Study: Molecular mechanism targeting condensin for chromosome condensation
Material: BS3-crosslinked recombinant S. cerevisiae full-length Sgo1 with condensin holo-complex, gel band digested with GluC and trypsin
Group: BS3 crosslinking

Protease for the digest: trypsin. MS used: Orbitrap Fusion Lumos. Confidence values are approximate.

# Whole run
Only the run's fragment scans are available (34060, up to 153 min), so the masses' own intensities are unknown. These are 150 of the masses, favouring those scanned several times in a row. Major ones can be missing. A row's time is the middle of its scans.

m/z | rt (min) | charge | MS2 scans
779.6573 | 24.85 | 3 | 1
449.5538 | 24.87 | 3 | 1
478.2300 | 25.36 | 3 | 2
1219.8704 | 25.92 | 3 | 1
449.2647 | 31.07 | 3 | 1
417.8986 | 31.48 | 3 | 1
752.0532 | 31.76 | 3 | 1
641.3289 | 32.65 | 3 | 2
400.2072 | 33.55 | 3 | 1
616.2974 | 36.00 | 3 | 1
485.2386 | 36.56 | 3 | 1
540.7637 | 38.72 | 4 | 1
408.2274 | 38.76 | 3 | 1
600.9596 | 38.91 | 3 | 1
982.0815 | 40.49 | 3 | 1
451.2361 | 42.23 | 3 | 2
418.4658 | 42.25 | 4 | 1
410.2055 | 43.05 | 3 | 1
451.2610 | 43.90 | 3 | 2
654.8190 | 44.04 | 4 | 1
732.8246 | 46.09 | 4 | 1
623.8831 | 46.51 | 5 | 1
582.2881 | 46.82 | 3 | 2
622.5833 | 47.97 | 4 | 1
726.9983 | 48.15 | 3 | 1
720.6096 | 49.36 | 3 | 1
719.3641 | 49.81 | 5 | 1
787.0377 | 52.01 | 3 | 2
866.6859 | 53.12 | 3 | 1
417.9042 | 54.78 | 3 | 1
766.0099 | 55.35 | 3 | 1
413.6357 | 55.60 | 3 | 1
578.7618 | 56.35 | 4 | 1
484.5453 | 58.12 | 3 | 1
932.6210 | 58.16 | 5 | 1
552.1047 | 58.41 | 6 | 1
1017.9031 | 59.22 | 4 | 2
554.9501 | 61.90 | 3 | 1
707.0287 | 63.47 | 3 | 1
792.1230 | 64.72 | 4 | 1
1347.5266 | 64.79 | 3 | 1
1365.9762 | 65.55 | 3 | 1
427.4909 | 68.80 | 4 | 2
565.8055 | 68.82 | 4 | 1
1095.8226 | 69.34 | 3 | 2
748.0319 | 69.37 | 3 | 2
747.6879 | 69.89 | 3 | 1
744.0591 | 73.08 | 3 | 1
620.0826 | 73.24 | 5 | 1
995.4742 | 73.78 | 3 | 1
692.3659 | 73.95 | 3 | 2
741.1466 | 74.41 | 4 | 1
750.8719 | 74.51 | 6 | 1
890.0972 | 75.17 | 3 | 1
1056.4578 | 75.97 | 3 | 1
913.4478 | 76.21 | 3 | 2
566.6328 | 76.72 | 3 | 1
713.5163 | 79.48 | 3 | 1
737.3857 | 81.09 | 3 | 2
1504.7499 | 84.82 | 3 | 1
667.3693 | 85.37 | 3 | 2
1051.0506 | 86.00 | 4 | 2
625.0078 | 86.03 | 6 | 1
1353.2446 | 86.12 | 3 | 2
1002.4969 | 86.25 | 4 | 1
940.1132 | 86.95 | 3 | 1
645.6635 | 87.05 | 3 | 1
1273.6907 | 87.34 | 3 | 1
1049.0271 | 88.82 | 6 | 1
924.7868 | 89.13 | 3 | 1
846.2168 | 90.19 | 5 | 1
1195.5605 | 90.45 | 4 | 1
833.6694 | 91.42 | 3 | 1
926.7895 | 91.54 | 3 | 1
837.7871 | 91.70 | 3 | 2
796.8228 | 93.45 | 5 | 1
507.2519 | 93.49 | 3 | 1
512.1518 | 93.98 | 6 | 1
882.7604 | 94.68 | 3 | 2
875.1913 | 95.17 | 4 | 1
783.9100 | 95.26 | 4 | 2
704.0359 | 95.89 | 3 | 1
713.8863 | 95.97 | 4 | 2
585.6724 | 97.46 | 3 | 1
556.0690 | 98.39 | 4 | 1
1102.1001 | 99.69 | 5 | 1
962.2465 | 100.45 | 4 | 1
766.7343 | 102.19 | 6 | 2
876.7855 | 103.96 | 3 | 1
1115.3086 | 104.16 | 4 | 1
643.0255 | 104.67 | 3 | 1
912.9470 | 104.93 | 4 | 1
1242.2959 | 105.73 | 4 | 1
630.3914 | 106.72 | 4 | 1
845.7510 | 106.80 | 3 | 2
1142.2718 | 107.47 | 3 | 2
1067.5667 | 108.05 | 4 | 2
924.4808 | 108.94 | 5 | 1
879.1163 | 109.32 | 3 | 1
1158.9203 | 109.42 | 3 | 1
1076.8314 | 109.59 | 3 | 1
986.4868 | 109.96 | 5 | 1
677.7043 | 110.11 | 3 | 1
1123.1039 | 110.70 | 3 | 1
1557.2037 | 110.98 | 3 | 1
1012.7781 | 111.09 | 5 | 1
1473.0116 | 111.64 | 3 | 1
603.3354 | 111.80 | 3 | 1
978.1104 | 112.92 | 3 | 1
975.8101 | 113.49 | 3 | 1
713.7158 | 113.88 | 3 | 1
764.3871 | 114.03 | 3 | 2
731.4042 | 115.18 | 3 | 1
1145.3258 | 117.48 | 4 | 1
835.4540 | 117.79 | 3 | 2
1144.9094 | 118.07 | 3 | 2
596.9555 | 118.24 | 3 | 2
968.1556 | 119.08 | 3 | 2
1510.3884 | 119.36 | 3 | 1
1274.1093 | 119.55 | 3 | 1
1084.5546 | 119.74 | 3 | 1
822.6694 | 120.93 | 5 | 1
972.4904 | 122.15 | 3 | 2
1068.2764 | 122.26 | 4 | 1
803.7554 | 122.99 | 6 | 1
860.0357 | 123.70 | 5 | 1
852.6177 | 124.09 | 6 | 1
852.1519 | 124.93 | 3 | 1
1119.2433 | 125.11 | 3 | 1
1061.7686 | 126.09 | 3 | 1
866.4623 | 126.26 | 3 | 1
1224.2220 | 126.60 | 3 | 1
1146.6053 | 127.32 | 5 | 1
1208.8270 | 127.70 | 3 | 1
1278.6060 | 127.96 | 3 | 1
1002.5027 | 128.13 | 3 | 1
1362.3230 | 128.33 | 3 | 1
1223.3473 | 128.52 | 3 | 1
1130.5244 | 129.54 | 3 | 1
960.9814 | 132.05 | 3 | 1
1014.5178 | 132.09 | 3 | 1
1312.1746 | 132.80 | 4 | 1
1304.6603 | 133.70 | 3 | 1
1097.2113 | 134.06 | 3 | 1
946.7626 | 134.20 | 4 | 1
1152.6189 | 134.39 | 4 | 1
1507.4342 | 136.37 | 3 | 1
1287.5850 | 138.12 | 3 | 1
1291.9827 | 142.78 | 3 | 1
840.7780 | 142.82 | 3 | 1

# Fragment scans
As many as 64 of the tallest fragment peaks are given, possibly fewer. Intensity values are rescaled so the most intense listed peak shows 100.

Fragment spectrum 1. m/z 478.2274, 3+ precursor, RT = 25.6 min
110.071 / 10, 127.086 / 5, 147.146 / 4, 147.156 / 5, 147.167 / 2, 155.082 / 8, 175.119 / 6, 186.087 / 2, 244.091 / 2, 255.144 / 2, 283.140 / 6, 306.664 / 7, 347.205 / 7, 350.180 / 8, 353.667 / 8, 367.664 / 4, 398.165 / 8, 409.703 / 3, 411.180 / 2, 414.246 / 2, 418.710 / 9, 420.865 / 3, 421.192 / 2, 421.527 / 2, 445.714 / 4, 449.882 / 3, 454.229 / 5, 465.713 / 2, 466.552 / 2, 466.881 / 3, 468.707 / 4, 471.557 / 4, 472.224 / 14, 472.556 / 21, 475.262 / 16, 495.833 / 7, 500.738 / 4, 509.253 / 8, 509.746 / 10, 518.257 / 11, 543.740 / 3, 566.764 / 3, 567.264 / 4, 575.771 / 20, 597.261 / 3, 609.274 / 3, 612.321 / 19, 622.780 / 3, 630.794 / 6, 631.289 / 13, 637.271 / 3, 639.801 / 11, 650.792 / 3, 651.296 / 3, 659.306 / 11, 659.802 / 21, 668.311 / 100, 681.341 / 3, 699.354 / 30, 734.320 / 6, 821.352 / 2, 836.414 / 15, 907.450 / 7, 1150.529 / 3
Peaks accounted for:
- 110.071: imm. H
- 127.086: a2
- 155.082: b2
- 175.119: y1
- 186.087: int. GQ
- 244.091: int. QD
- 255.144: a3
- 283.140: b3
- 306.664: y5++
- 347.205: y3
- 350.180: y6++
- 367.664: b7++
- 398.165: b4
- 409.703: y7-H2O++
- 411.180: b8++
- 418.710: y7++
- 445.714: y8-NH3++
- 454.229: y8++
- 472.224: prec-H2O+++
- 472.556: prec-NH3+++
- 475.262: y4
- 509.253: y9-H2O++
- 509.746: y9-NH3++
- 518.257: y9++
- 543.740: b10++
- 566.764: y10-H2O++
- 567.264: y10-H2O++ 13C
- 575.771: y10++
- 597.261: b6
- 612.321: y5
- 630.794: y11-H2O++
- 631.289: y11-NH3++
- 639.801: y11++
- 659.306: y12-H2O++
- 659.802: y12-NH3++
- 668.311: y12++
- 681.341: y6-H2O
- 699.354: y6
- 734.320: b7
- 821.352: b8
- 836.414: y7
- 907.450: y8
- 1150.529: y10
Candidate: PGQDQAHSHQTAR (almost certain, 99%)
Source protein: Serine/threonine-protein kinase HAL5 (HAL5, P38970)

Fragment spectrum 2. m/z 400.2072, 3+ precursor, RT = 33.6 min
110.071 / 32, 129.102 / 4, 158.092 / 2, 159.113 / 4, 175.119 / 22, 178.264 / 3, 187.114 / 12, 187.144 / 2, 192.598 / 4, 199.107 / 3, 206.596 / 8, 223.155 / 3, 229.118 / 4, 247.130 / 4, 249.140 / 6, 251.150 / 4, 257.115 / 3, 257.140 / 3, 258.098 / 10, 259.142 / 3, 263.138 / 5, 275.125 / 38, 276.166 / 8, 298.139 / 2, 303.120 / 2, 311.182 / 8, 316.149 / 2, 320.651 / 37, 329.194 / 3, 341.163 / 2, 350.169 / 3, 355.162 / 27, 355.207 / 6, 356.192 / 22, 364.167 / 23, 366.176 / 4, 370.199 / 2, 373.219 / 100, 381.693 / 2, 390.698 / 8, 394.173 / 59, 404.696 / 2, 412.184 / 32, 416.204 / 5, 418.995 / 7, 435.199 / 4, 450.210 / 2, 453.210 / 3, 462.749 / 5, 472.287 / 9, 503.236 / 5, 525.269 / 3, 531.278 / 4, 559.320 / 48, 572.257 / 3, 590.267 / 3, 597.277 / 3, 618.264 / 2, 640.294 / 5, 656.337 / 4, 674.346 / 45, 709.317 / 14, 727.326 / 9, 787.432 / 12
Peaks accounted for:
- 110.071: imm. H
- 158.092: y1-NH3
- 175.119: y1
- 187.114: y3++
- 199.107: int. PT
- 206.596: b3++
- 223.155: int. HL-CO
- 229.118: int. LD
- 247.130: a2
- 251.150: int. HL
- 257.115: b2-H2O
- 259.142: y2-NH3
- 263.138: b4++
- 275.125: b2
- 276.166: y2
- 298.139: int. LDS-H2O
- 316.149: int. LDS
- 320.651: b5++
- 355.162: b6-H2O++
- 355.207: y3-H2O
- 356.192: y3-NH3
- 364.167: b6++
- 366.176: int. HLD
- 373.219: y3
- 394.173: b3-H2O
- 404.696: b7-H2O++
- 412.184: b3
- 453.210: int. HLDS
- 462.749: y8++
- 472.287: y4
- 503.236: int. HHLD
- 525.269: b4
- 531.278: y9++
- 559.320: y5
- 640.294: b5
- 656.337: y6-H2O
- 674.346: y6
- 709.317: b6-H2O
- 727.326: b6
- 787.432: y7
Candidate: HHHLDSVPTR (almost certain, 99%)
Source protein: 1-phosphatidylinositol 3-phosphate 5-kinase FAB1 (FAB1, P34756)

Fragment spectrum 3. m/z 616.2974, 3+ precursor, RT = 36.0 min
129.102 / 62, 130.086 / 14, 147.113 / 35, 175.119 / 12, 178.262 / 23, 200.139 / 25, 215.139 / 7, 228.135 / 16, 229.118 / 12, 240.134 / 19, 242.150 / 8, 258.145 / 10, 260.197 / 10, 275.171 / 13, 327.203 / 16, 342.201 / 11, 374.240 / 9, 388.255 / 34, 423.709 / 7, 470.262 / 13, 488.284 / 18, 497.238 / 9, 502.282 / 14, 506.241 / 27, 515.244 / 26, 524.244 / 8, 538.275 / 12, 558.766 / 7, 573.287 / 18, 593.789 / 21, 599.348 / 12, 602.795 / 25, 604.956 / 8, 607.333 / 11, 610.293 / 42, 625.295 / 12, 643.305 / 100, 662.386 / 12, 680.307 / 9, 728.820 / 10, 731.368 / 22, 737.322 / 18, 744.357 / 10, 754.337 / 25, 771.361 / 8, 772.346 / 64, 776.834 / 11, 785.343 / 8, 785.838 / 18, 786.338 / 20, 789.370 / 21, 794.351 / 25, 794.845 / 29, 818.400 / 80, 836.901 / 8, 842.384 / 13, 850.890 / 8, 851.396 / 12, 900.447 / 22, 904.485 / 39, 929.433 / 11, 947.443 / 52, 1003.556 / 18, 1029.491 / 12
Peaks accounted for:
- 129.102: y1-H2O
- 130.086: y1-NH3
- 147.113: y1
- 200.139: int. NI-CO
- 215.139: a2
- 228.135: int. NI
- 240.134: int. EK-H2O
- 258.145: int. EK
- 260.197: y2
- 374.240: y3
- 488.284: y4
- 506.241: b8-H2O++
- 515.244: b8++
- 538.275: y9++
- 558.766: b9++
- 573.287: y14+++
- 593.789: y10-H2O++
- 602.795: y10++
- 610.293: prec-H2O+++
- 625.295: b5-H2O
- 643.305: b5
- 680.307: b11++
- 728.820: b12-NH3++
- 731.368: y6
- 737.322: b12++
- 744.357: a6
- 754.337: b6-H2O
- 772.346: b6
- 785.343: b13-H2O++
- 785.838: b13-NH3++
- 786.338: b13-NH3++ 13C
- 794.351: b13++
- 794.845: b13++ 13C
- 818.400: y7
- 842.384: b14-NH3++
- 850.890: b14++
- 851.396: b14++ 13C
- 900.447: b7
- 929.433: y8-H2O
- 947.443: y8
- 1029.491: b8
Candidate: ELREDEKESNENNIK (almost certain, 99%)
Source protein: E3 ubiquitin-protein ligase BRE1 (BRE1, Q07457)

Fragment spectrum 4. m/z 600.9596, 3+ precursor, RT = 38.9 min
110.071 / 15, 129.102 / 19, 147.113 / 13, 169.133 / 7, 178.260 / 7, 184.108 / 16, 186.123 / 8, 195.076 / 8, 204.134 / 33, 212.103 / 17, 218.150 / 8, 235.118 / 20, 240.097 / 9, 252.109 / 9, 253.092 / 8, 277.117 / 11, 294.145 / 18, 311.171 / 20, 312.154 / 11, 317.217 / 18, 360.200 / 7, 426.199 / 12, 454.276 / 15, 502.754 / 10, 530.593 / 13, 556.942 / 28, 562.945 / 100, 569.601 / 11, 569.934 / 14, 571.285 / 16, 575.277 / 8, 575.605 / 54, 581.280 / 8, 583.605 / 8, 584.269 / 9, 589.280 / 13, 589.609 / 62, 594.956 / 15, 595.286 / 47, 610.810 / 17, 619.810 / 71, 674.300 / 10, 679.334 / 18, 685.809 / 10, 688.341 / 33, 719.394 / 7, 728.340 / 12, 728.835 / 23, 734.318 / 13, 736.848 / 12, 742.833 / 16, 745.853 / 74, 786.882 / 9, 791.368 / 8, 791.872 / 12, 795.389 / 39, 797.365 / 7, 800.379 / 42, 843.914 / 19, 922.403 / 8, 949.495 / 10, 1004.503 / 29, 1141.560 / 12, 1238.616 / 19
Peaks accounted for:
- 110.071: imm. H
- 129.102: y1-H2O
- 147.113: y1
- 184.108: a2
- 186.123: y2-H2O
- 195.076: b2-NH3
- 204.134: y2
- 212.103: b2
- 235.118: int. HP
- 252.109: int. NH
- 253.092: int. DH
- 294.145: b3-NH3
- 311.171: b3
- 312.154: int. PVD
- 317.217: y3
- 360.200: y6++
- 426.199: b4
- 454.276: y4
- 502.754: y10++
- 530.593: y15+++
- 562.945: y16+++
- 571.285: y11++
- 594.956: prec-H2O+++
- 595.286: prec-NH3+++
- 619.810: y12++
- 674.300: b13++
- 688.341: y13++
- 719.394: y6
- 734.318: b14-NH3++
- 736.848: y14-H2O++
- 742.833: b14++
- 745.853: y14++
- 795.389: y15++
- 797.365: b7
- 843.914: y16++
- 1004.503: y10
- 1141.560: y11
- 1238.616: y12
Candidate: NPVDHPHGGGNHQHIGK (almost certain, 99%)
Source protein: Large ribosomal subunit protein uL2B (RPL2B, P0CX46)

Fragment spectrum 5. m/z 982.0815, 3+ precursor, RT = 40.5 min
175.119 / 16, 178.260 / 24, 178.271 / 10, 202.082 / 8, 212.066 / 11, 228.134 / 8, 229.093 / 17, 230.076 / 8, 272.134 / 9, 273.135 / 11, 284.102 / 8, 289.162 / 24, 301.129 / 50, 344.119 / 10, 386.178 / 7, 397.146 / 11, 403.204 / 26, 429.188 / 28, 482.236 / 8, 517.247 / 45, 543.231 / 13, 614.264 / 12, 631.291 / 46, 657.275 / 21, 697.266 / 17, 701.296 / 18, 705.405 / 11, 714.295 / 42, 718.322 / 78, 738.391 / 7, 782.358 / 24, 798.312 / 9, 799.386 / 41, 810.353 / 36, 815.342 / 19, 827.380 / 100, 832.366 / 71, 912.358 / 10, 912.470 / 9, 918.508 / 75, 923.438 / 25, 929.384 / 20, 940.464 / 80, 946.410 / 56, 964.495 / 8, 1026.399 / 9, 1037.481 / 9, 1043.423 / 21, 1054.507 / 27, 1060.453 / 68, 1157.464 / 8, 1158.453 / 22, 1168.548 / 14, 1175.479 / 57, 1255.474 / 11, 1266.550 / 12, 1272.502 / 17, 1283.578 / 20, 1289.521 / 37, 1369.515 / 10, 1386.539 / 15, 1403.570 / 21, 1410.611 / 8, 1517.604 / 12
Peaks accounted for:
- 175.119: y1
- 202.082: int. SN
- 228.134: int. IN
- 229.093: int. NN
- 230.076: int. ND
- 272.134: y2-NH3
- 273.135: a2
- 289.162: y2
- 301.129: b2
- 344.119: int. NND
- 386.178: y3-NH3
- 403.204: y3
- 429.188: b3
- 517.247: y4
- 543.231: b4
- 614.264: y5-NH3
- 631.291: y5
- 657.275: b5
- 697.266: b6-NH3
- 701.296: y6-NH3
- 714.295: b6
- 718.322: y6
- 799.386: a7
- 810.353: b7-NH3
- 815.342: y7-NH3
- 827.380: b7
- 832.366: y7
- 912.470: a8
- 923.438: b8-NH3
- 929.384: y8-NH3
- 940.464: b8
- 946.410: y8
- 1037.481: b9-NH3
- 1043.423: y9-NH3
- 1054.507: b9
- 1060.453: y9
- 1158.453: y10-NH3
- 1168.548: b10
- 1175.479: y10
- 1266.550: b11-NH3
- 1272.502: y11-NH3
- 1283.578: b11
- 1289.521: y11
- 1386.539: y12-NH3
- 1403.570: y12
- 1410.611: b13-NH3
- 1517.604: y13
Candidate: YHQNNGIINNDGSNNNDNNNSNNNNR (almost certain, 99%)
Source protein: Meiotic activator RIM4 (RIM4, P38741)

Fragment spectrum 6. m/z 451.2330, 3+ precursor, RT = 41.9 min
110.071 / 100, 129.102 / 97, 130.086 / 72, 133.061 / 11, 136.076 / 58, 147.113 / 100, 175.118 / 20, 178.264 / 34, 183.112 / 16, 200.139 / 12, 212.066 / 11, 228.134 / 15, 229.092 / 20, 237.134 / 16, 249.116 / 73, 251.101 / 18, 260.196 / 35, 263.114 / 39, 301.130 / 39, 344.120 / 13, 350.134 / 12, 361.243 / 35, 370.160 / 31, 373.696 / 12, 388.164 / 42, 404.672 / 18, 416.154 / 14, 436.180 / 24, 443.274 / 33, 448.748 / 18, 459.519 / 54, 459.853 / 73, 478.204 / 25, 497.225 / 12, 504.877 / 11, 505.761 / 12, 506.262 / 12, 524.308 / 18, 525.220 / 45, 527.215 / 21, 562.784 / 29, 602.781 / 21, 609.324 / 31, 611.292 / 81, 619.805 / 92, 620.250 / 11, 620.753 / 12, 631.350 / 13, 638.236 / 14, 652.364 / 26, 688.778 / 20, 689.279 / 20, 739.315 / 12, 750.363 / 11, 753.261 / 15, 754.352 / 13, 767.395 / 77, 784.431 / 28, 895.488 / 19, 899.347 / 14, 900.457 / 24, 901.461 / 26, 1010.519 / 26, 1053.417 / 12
Peaks accounted for:
- 129.102: y1-H2O
- 130.086: y1-NH3
- 136.076: imm. Y
- 147.113: y1
- 200.139: a2
- 228.134: b2
- 260.196: y2
- 344.120: int. NND
- 361.243: y3
- 505.761: y8++
- 506.262: int. QYTI
- 524.308: y4
- 562.784: y9++
- 611.292: y10-NH3++
- 619.805: y10++
- 652.364: y5
- 750.363: y6-NH3
- 767.395: y6
- 895.488: y7
- 1010.519: y8
Candidate: INNDKDQYTIK (almost certain, 99%)
Source protein: Serine/threonine-protein phosphatase 2A 56 kDa regulatory subunit delta isoform (RTS1, P38903)

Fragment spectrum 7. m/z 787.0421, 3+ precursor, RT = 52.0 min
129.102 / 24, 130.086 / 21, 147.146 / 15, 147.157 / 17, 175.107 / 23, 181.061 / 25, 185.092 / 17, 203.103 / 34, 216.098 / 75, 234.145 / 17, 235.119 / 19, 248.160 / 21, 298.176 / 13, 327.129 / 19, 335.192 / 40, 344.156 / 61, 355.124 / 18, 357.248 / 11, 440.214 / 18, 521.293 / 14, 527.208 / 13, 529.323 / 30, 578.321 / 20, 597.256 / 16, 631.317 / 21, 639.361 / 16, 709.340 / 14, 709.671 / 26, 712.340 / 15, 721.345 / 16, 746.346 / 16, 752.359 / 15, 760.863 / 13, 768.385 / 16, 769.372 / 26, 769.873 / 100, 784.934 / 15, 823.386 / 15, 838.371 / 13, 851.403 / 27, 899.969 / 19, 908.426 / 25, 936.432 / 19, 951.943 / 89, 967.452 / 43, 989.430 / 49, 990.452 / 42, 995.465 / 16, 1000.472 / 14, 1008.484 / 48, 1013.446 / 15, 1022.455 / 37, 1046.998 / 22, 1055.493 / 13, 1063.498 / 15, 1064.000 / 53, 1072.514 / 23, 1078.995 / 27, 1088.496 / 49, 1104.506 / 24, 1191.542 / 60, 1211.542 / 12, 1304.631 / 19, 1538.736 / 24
Peaks accounted for:
- 129.102: y1-H2O
- 130.086: y1-NH3
- 216.098: b2
- 234.145: y2
- 235.119: int. PH
- 327.129: b3-NH3
- 335.192: y3
- 344.156: b3
- 440.214: b4-NH3
- 521.293: y5
- 712.340: y14-H2O++
- 721.345: y14++
- 752.359: y7
- 760.863: y15-H2O++
- 769.873: y15++
- 851.403: y16++
- 908.426: y17++
- 951.943: y18++
- 967.452: y10
- 1008.484: y19++
- 1055.493: b9
- 1063.498: b20++
- 1064.000: y20-NH3++
- 1072.514: y20++
- 1104.506: y11
- 1191.542: y12
- 1304.631: y13
- 1538.736: y15
Candidate: SQQLSNYPHISHGSAC(cam)ASVTSK (almost certain, 99%)
Source protein: Transposon Ty1-DR5 Gag-Pol polyprotein (TY1B-DR5, P0C2I2) (or a close relative)

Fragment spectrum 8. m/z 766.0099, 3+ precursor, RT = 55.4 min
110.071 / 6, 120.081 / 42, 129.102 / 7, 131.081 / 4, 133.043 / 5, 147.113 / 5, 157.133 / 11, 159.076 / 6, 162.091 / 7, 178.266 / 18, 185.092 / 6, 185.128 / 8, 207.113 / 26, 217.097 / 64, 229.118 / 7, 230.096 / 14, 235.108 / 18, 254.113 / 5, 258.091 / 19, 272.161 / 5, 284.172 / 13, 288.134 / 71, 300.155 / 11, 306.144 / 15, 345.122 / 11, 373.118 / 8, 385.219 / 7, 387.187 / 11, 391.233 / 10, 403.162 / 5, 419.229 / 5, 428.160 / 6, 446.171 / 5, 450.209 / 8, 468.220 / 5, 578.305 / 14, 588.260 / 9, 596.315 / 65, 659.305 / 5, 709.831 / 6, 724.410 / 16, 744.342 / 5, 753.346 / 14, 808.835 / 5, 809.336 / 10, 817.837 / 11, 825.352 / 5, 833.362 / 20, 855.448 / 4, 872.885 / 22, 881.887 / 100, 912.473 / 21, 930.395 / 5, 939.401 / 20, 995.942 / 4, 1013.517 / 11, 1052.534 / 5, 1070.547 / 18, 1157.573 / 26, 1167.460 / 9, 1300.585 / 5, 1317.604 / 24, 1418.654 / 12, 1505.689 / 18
Peaks accounted for:
- 110.071: imm. H
- 120.081: imm. F
- 129.102: y1-H2O
- 131.081: int. SA-CO
- 133.043: imm. C(cam)
- 147.113: y1
- 157.133: int. AL-CO
- 159.076: int. SA
- 185.128: int. AL
- 207.113: a2
- 217.097: b2-H2O
- 229.118: int. LD
- 230.096: int. PC(cam)-CO
- 235.108: b2
- 258.091: int. PC(cam)
- 272.161: int. SAL
- 284.172: y2
- 288.134: b3-H2O
- 300.155: int. ALD
- 306.144: b3
- 345.122: int. PC(cam)S
- 373.118: int. DPC(cam)
- 385.219: y3
- 387.187: int. SALD
- 391.233: a4
- 419.229: b4
- 446.171: int. PC(cam)ST
- 450.209: int. PNTH
- 578.305: y5-H2O
- 596.315: y5
- 659.305: y12++
- 709.831: y13++
- 724.410: y6
- 744.342: y14-H2O++
- 753.346: y14++
- 833.362: y15++
- 855.448: y7
- 872.885: y16-H2O++
- 881.887: y16++
- 912.473: y8
- 930.395: y17-H2O++
- 939.401: y17++
- 995.942: y18++
- 1013.517: y9
- 1052.534: y10-H2O
- 1070.547: y10
- 1157.573: y11
- 1300.585: y12-NH3
- 1317.604: y12
- 1418.654: y13
- 1505.689: y14
Candidate: FSALDPC(cam)STC(cam)SGTGMKPNTHK (almost certain, 99%)
Source protein: DnaJ homolog 1, mitochondrial (MDJ1, P35191)

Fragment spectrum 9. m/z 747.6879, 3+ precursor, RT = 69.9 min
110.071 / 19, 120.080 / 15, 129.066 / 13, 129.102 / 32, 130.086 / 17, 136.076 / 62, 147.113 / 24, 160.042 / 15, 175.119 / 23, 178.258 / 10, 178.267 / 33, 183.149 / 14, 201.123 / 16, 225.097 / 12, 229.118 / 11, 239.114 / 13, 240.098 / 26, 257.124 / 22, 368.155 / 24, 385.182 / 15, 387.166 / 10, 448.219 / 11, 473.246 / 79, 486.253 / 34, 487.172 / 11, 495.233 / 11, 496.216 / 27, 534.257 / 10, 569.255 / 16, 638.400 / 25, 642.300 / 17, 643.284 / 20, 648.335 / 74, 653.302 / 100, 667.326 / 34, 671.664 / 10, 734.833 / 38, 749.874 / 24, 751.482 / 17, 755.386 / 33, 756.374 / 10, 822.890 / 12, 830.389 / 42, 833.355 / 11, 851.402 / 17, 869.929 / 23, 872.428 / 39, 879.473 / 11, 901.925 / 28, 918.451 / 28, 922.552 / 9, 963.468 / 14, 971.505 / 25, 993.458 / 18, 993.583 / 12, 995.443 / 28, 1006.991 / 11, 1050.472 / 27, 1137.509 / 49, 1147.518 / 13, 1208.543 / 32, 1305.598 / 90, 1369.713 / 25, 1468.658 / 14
Peaks accounted for:
- 110.071: imm. H
- 120.080: imm. F
- 136.076: imm. Y
- 175.119: y1
- 239.114: b2-H2O
- 240.098: b2-NH3
- 257.124: b2
- 368.155: b3-NH3
- 385.182: b3
- 473.246: y4
- 495.233: b4-H2O
- 496.216: b4-NH3
- 569.255: y10++
- 642.300: b5-H2O
- 643.284: b5-NH3
- 653.302: y12++
- 667.326: y6
- 734.833: y13++
- 755.386: b6-H2O
- 756.374: b6-NH3
- 830.389: y7
- 918.451: b7-H2O
- 993.458: y8
- 1050.472: y9
- 1137.509: y10
- 1208.543: y11
- 1305.598: y12
- 1468.658: y13
Candidate: QQQQFLYPASGYYGHPSNR (almost certain, 99%)
Source protein: Transcriptional regulatory protein SIN3 (SIN3, P22579)

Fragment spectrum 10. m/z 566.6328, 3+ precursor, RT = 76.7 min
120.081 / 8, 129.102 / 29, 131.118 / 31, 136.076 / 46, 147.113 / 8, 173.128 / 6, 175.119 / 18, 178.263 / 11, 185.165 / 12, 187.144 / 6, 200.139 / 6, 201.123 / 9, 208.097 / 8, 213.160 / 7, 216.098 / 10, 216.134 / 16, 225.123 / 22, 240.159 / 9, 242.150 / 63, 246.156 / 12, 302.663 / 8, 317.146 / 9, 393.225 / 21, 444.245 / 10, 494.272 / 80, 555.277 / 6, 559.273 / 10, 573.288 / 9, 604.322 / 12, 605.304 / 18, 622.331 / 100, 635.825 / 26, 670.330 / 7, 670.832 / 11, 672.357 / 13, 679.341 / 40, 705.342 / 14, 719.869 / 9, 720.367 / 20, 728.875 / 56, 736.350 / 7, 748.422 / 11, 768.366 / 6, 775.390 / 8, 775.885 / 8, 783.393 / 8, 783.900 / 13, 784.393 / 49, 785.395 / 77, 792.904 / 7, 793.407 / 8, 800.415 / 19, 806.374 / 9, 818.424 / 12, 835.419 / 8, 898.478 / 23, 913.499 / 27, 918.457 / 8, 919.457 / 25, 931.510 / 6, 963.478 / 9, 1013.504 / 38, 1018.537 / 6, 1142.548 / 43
Peaks accounted for:
- 120.081: imm. F
- 136.076: imm. Y
- 175.119: y1
- 216.134: int. SK
- 225.123: b2-NH3
- 242.150: b2
- 246.156: y2
- 302.663: y5-H2O++
- 393.225: y3
- 444.245: int. VSKE
- 494.272: y4
- 604.322: y5-H2O
- 605.304: y5-NH3
- 622.331: y5
- 635.825: y10++
- 670.330: y11-H2O++
- 670.832: y11-NH3++
- 679.341: y11++
- 719.869: y12-H2O++
- 720.367: y12-NH3++
- 728.875: y12++
- 768.366: y6-NH3
- 783.393: b7-NH3
- 783.900: y13-H2O++
- 784.393: y13-NH3++
- 785.395: y6
- 792.904: y13++
- 793.407: y13++ 13C
- 800.415: b7
- 898.478: y7
- 913.499: b8
- 1013.504: y8
- 1142.548: y9
Candidate: LQVSKEDLYQTFAR (almost certain, 99%)
Source protein: Elongation factor 2 (EFT1, P32324)

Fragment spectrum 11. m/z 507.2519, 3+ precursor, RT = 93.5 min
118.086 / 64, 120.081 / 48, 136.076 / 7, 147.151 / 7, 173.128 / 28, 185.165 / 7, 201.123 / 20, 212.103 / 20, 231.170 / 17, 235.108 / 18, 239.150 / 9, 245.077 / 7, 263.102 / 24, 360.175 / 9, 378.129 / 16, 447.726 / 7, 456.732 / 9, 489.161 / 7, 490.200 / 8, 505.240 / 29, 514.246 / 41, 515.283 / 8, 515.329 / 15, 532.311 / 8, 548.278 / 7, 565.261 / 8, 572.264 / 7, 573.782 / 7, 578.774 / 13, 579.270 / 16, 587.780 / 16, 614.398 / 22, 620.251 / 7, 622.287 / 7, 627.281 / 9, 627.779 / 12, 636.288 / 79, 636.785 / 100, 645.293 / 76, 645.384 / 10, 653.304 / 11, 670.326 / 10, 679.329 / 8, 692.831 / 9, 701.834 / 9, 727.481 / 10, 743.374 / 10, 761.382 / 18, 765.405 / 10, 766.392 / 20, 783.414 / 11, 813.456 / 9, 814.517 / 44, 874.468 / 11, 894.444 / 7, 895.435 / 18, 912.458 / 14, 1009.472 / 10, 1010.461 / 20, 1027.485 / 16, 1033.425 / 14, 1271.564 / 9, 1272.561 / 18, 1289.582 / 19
Peaks accounted for:
- 118.086: y1
- 120.081: b2-H2O++
- 231.170: y2
- 235.108: int. DF-CO
- 239.150: b2-H2O
- 245.077: int. ED
- 263.102: int. DF
- 378.129: int. DFD
- 447.726: b7-H2O++
- 456.732: b7++
- 505.240: b8-H2O++
- 514.246: b8++
- 578.774: b9-H2O++
- 579.270: b9-NH3++
- 587.780: b9++
- 636.288: b10-H2O++
- 636.785: b10-NH3++
- 645.293: b10++
- 653.304: b5-NH3
- 670.326: b5
- 692.831: b11-H2O++
- 701.834: b11++
- 765.405: b6-H2O
- 766.392: b6-NH3
- 783.414: b6
- 894.444: b7-H2O
- 895.435: b7-NH3
- 912.458: b7
- 1009.472: b8-H2O
- 1010.461: b8-NH3
- 1027.485: b8
- 1271.564: b10-H2O
- 1272.561: b10-NH3
- 1289.582: b10
Candidate: QKHEFLEDFDLV (almost certain, 99%)
Source protein: Structural maintenance of chromosomes protein 2 (SMC2, P38989)

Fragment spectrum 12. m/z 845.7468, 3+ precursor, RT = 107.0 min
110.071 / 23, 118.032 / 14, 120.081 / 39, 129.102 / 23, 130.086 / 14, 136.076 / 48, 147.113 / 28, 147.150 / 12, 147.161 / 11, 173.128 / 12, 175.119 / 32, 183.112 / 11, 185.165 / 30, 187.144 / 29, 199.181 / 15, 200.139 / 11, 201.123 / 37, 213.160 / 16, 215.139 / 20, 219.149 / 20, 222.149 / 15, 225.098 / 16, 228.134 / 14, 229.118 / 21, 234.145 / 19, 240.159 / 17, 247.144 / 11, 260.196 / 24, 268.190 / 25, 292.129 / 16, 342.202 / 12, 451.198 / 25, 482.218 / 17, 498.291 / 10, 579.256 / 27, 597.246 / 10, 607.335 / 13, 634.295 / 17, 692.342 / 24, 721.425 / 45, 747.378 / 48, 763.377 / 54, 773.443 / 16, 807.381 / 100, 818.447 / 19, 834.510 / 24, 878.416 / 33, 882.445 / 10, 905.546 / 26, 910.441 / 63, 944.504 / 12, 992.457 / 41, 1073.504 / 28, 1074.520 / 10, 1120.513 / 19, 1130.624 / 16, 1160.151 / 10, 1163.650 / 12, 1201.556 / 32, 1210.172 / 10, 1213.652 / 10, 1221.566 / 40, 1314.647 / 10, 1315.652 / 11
Peaks accounted for:
- 110.071: imm. H
- 120.081: imm. F
- 136.076: imm. Y
- 175.119: y1
- 187.144: int. IT-CO
- 201.123: int. VE-CO
- 215.139: int. IT
- 229.118: int. VE
- 292.129: int. YQ
- 342.202: int. VEL
- 482.218: y3
- 597.246: y4
- 634.295: b6
- 747.378: b7
- 763.377: b13-H2O++
- 807.381: y6
- 878.416: y7
- 882.445: a8
- 910.441: b8
- 992.457: y8
- 1073.504: b9
- 1120.513: y9
- 1201.556: b10
- 1221.566: y10
- 1314.647: b11
- 1315.652: b11 13C
Candidate: HGNPVELYYQITQNAPLDC(cam)FR (highly likely, 90%)
Source protein: E3 ubiquitin-protein ligase RMD5 (RMD5, Q12508)

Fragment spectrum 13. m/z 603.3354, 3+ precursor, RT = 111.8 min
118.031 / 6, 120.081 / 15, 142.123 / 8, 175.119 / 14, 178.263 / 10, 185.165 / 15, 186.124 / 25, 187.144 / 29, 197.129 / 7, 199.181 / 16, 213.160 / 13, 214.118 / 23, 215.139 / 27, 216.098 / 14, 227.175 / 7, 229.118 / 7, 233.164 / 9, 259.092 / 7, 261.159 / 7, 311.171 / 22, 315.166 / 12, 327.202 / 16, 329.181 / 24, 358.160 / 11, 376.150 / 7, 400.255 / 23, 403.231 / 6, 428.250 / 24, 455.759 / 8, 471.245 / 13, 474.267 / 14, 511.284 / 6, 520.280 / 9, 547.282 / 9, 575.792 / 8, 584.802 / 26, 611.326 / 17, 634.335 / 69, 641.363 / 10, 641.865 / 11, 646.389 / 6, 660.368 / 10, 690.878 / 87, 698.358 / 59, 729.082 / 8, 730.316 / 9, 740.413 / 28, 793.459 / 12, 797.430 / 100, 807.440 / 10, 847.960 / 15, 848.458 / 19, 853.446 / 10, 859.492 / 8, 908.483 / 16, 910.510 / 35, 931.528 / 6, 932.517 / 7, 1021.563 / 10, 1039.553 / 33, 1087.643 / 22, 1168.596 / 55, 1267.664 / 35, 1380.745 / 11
Peaks accounted for:
- 175.119: y1
- 185.165: int. VI-CO
- 186.124: int. NV-CO
- 187.144: a2
- 197.129: b2-H2O
- 213.160: int. VI
- 214.118: int. NV
- 215.139: b2
- 216.098: int. TN
- 229.118: int. VE
- 259.092: int. EE
- 311.171: b3-H2O
- 315.166: int. TNV
- 327.202: int. NVI
- 329.181: b3
- 358.160: int. VEE
- 400.255: a4
- 403.231: y3
- 428.250: b4
- 455.759: y8++
- 471.245: int. IVEE
- 474.267: y4
- 520.280: y9++
- 575.792: y10-H2O++
- 584.802: y10++
- 611.326: y5
- 634.335: y11++
- 690.878: y12++
- 698.358: y6
- 740.413: y13++
- 797.430: y7
- 847.960: y15++
- 848.458: y15++ 13C
- 910.510: y8
- 1039.553: y9
- 1168.596: y10
- 1267.664: y11
- 1380.745: y12
Candidate: LTNVIVEEIVSHALDR (almost certain, 99%)
Source protein: Inhibitory regulator protein IRA1 (IRA1, P18963)

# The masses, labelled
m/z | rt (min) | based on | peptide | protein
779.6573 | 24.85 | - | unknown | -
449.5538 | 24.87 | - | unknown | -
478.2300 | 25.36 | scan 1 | PGQDQAHSHQTAR | HAL5
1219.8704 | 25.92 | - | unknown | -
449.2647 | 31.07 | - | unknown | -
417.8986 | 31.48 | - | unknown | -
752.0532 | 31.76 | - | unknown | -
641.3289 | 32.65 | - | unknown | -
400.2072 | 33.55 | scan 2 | HHHLDSVPTR | FAB1
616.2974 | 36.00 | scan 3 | ELREDEKESNENNIK | BRE1
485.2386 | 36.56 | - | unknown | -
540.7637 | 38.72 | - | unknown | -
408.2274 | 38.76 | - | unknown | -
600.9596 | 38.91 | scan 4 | NPVDHPHGGGNHQHIGK | RPL2B
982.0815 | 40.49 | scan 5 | YHQNNGIINNDGSNNNDNNNSNNNNR | RIM4
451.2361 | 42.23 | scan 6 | INNDKDQYTIK | RTS1
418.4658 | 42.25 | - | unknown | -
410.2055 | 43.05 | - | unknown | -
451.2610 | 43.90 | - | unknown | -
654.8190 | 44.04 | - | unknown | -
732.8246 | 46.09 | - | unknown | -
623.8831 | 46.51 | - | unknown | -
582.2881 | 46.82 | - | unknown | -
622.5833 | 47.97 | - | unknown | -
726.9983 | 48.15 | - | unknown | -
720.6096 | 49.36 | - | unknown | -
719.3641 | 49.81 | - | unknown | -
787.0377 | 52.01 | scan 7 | SQQLSNYPHISHGSAC(cam)ASVTSK | TY1B-DR5 (or a close relative)
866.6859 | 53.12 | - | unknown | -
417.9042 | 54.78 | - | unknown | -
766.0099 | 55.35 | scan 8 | FSALDPC(cam)STC(cam)SGTGMKPNTHK | MDJ1
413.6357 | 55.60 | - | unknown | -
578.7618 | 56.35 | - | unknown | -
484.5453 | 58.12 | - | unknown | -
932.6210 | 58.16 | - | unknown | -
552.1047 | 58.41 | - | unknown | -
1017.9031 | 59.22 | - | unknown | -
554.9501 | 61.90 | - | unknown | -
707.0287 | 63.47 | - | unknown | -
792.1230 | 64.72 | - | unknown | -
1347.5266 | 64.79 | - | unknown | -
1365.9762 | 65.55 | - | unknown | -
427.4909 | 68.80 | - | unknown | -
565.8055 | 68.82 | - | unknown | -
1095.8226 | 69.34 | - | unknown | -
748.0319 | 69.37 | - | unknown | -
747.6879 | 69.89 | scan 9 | QQQQFLYPASGYYGHPSNR | SIN3
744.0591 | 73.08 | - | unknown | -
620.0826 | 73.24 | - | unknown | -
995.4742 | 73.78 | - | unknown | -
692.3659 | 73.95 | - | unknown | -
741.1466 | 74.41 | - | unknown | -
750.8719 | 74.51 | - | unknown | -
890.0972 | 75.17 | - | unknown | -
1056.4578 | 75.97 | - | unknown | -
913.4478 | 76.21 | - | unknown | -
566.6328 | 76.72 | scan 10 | LQVSKEDLYQTFAR | EFT1
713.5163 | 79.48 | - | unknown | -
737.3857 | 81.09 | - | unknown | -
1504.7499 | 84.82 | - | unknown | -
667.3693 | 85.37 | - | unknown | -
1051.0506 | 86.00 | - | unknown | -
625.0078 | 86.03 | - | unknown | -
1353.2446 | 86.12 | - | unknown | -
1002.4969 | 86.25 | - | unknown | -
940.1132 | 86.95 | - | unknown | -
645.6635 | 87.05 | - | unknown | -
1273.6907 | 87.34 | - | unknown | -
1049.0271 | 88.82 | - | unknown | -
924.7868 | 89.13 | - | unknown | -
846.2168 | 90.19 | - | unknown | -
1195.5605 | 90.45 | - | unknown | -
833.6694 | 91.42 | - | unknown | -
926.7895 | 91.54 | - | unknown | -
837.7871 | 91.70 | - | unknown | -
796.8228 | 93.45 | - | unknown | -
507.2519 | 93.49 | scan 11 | QKHEFLEDFDLV | SMC2
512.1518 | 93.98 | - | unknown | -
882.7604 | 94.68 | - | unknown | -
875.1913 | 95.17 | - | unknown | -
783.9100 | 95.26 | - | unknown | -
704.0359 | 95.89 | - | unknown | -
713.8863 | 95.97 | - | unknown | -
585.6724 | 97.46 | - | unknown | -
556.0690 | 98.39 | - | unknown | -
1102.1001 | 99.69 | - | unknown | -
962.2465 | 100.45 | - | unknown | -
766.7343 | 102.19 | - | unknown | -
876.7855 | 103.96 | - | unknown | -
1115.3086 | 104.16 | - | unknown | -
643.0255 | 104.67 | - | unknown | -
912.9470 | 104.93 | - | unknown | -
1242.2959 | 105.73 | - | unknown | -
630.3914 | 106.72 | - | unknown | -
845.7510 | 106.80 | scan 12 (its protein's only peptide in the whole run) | HGNPVELYYQITQNAPLDC(cam)FR | RMD5 (rests on one peptide)
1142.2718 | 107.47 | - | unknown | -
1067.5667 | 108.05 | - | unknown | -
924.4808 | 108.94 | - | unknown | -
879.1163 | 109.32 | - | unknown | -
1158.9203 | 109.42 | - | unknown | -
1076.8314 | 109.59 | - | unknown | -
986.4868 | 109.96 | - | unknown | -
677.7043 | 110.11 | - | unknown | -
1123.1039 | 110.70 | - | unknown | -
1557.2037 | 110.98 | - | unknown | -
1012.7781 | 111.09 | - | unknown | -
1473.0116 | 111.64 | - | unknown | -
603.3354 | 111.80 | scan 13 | LTNVIVEEIVSHALDR | IRA1
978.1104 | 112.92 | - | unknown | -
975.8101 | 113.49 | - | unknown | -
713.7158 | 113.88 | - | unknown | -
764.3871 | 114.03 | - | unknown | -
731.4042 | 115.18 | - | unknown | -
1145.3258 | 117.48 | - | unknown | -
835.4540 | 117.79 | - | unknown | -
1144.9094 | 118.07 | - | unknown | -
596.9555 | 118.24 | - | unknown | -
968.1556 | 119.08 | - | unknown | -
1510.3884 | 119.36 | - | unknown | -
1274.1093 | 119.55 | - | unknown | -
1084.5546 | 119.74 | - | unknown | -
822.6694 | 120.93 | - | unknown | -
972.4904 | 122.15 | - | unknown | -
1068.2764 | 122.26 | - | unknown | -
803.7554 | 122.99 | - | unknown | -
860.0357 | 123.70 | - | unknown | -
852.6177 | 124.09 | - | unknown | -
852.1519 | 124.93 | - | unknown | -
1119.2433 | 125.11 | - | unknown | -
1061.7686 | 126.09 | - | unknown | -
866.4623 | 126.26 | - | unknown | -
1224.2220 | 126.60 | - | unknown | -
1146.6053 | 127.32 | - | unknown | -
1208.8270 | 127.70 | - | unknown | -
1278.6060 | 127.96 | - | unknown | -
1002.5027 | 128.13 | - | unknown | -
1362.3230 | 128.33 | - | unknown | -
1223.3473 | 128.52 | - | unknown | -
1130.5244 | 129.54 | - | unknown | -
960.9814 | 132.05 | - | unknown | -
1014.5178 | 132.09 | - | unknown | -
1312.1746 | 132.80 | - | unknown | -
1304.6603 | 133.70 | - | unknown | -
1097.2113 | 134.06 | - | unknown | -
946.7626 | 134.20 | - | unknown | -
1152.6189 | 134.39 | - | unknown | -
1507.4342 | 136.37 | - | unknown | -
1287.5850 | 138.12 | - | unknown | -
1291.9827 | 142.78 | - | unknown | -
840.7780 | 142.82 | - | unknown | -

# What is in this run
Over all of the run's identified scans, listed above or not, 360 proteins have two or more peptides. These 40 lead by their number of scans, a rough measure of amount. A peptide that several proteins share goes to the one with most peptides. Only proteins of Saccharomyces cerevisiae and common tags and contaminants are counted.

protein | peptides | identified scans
Structural maintenance of chromosomes protein 4 (SMC4, Q12267) | 148 | 491
Condensin complex subunit 1 (YCS4, Q06156) | 120 | 407
Structural maintenance of chromosomes protein 2 (SMC2, P38989) | 101 | 327
Condensin complex subunit 3 (YCG1, Q06680) | 110 | 313
Condensin complex subunit 2 (BRN1, P38170) | 67 | 207
Shugoshin (SGO1, Q08490) | 55 | 130
Glutamyl endopeptidase (sspA, P0C1U8, Staphylococcus aureus), a common contaminant | 29 | 118
Glycerophosphocholine phosphodiesterase GDE1 (GDE1, Q02979) | 53 | 73
Transposon Ty1-ER1 Gag-Pol polyprotein (TY1B-ER1, Q03612) (or a close relative) | 39 | 54
Glyceraldehyde-3-phosphate dehydrogenase 3 (TDH3, P00359) | 18 | 45
Acetolactate synthase small subunit, mitochondrial (ILV6, P25605) | 22 | 39
Acetolactate synthase catalytic subunit, mitochondrial (ILV2, P07342) | 18 | 31
Enolase 2 (ENO2, P00925) | 17 | 29
Multifunctional protein URA2 (URA2, P07259) | 27 | 27
Large ribosomal subunit protein uL2B (RPL2B, P0CX46) | 15 | 27
Serine/threonine-protein kinase KSP1 (KSP1, P38691) | 22 | 26
General negative regulator of transcription subunit 1 (CDC39, P25655) | 23 | 25
Suppressor protein MPT5 (MPT5, P39016) | 18 | 24
Pyruvate decarboxylase isozyme 1 (PDC1, P06169) | 16 | 24
PAB1-binding protein 1 (PBP1, P53297) | 15 | 22
E3 ubiquitin-protein ligase TOM1 (TOM1, Q03280) | 19 | 21
Meiotic activator RIM4 (RIM4, P38741) | 16 | 21
Elongation factor 1-alpha (TEF1, P02994) | 15 | 21
Large ribosomal subunit protein uL3 (RPL3, P14126) | 14 | 21
Uncharacterized RNA-binding protein YGR250C (YGR250C, P53316) | 18 | 20
Homocitrate synthase, mitochondrial (LYS21, Q12122) | 16 | 20
DnaJ homolog 1, mitochondrial (MDJ1, P35191) | 14 | 19
Small ribosomal subunit protein eS4B (RPS4B, P0CX36) | 13 | 19
GTPase-activating protein BEM2/IPL2 (BEM2, P39960) | 17 | 18
Fatty acid synthase subunit beta (FAS1, P07149) | 17 | 18
Coatomer subunit alpha (COP1, P53622) | 15 | 18
RNA-binding protein RMD9-like, mitochondrial (YBR238C, P38330) | 15 | 18
DNA-directed RNA polymerase III subunit RPC2 (RET1, P22276) | 15 | 17
Ribosome-associated molecular chaperone SSB2 (SSB2, P40150) | 14 | 17
RNA-binding protein SRO9 (SRO9, P25567) | 14 | 17
Keratin, type II cytoskeletal 1 (KRT1, P04264, Homo sapiens), a common contaminant | 15 | 16
SNF1 protein kinase subunit beta-1 (SIP1, P32578) | 14 | 16
Fatty acid synthase subunit alpha (FAS2, P19097) | 14 | 16
Carbon catabolite-derepressing protein kinase (SNF1, P06782) | 14 | 16
Glycerol-3-phosphate dehydrogenase [NAD(+)] 2, mitochondrial (GPD2, P41911) | 13 | 16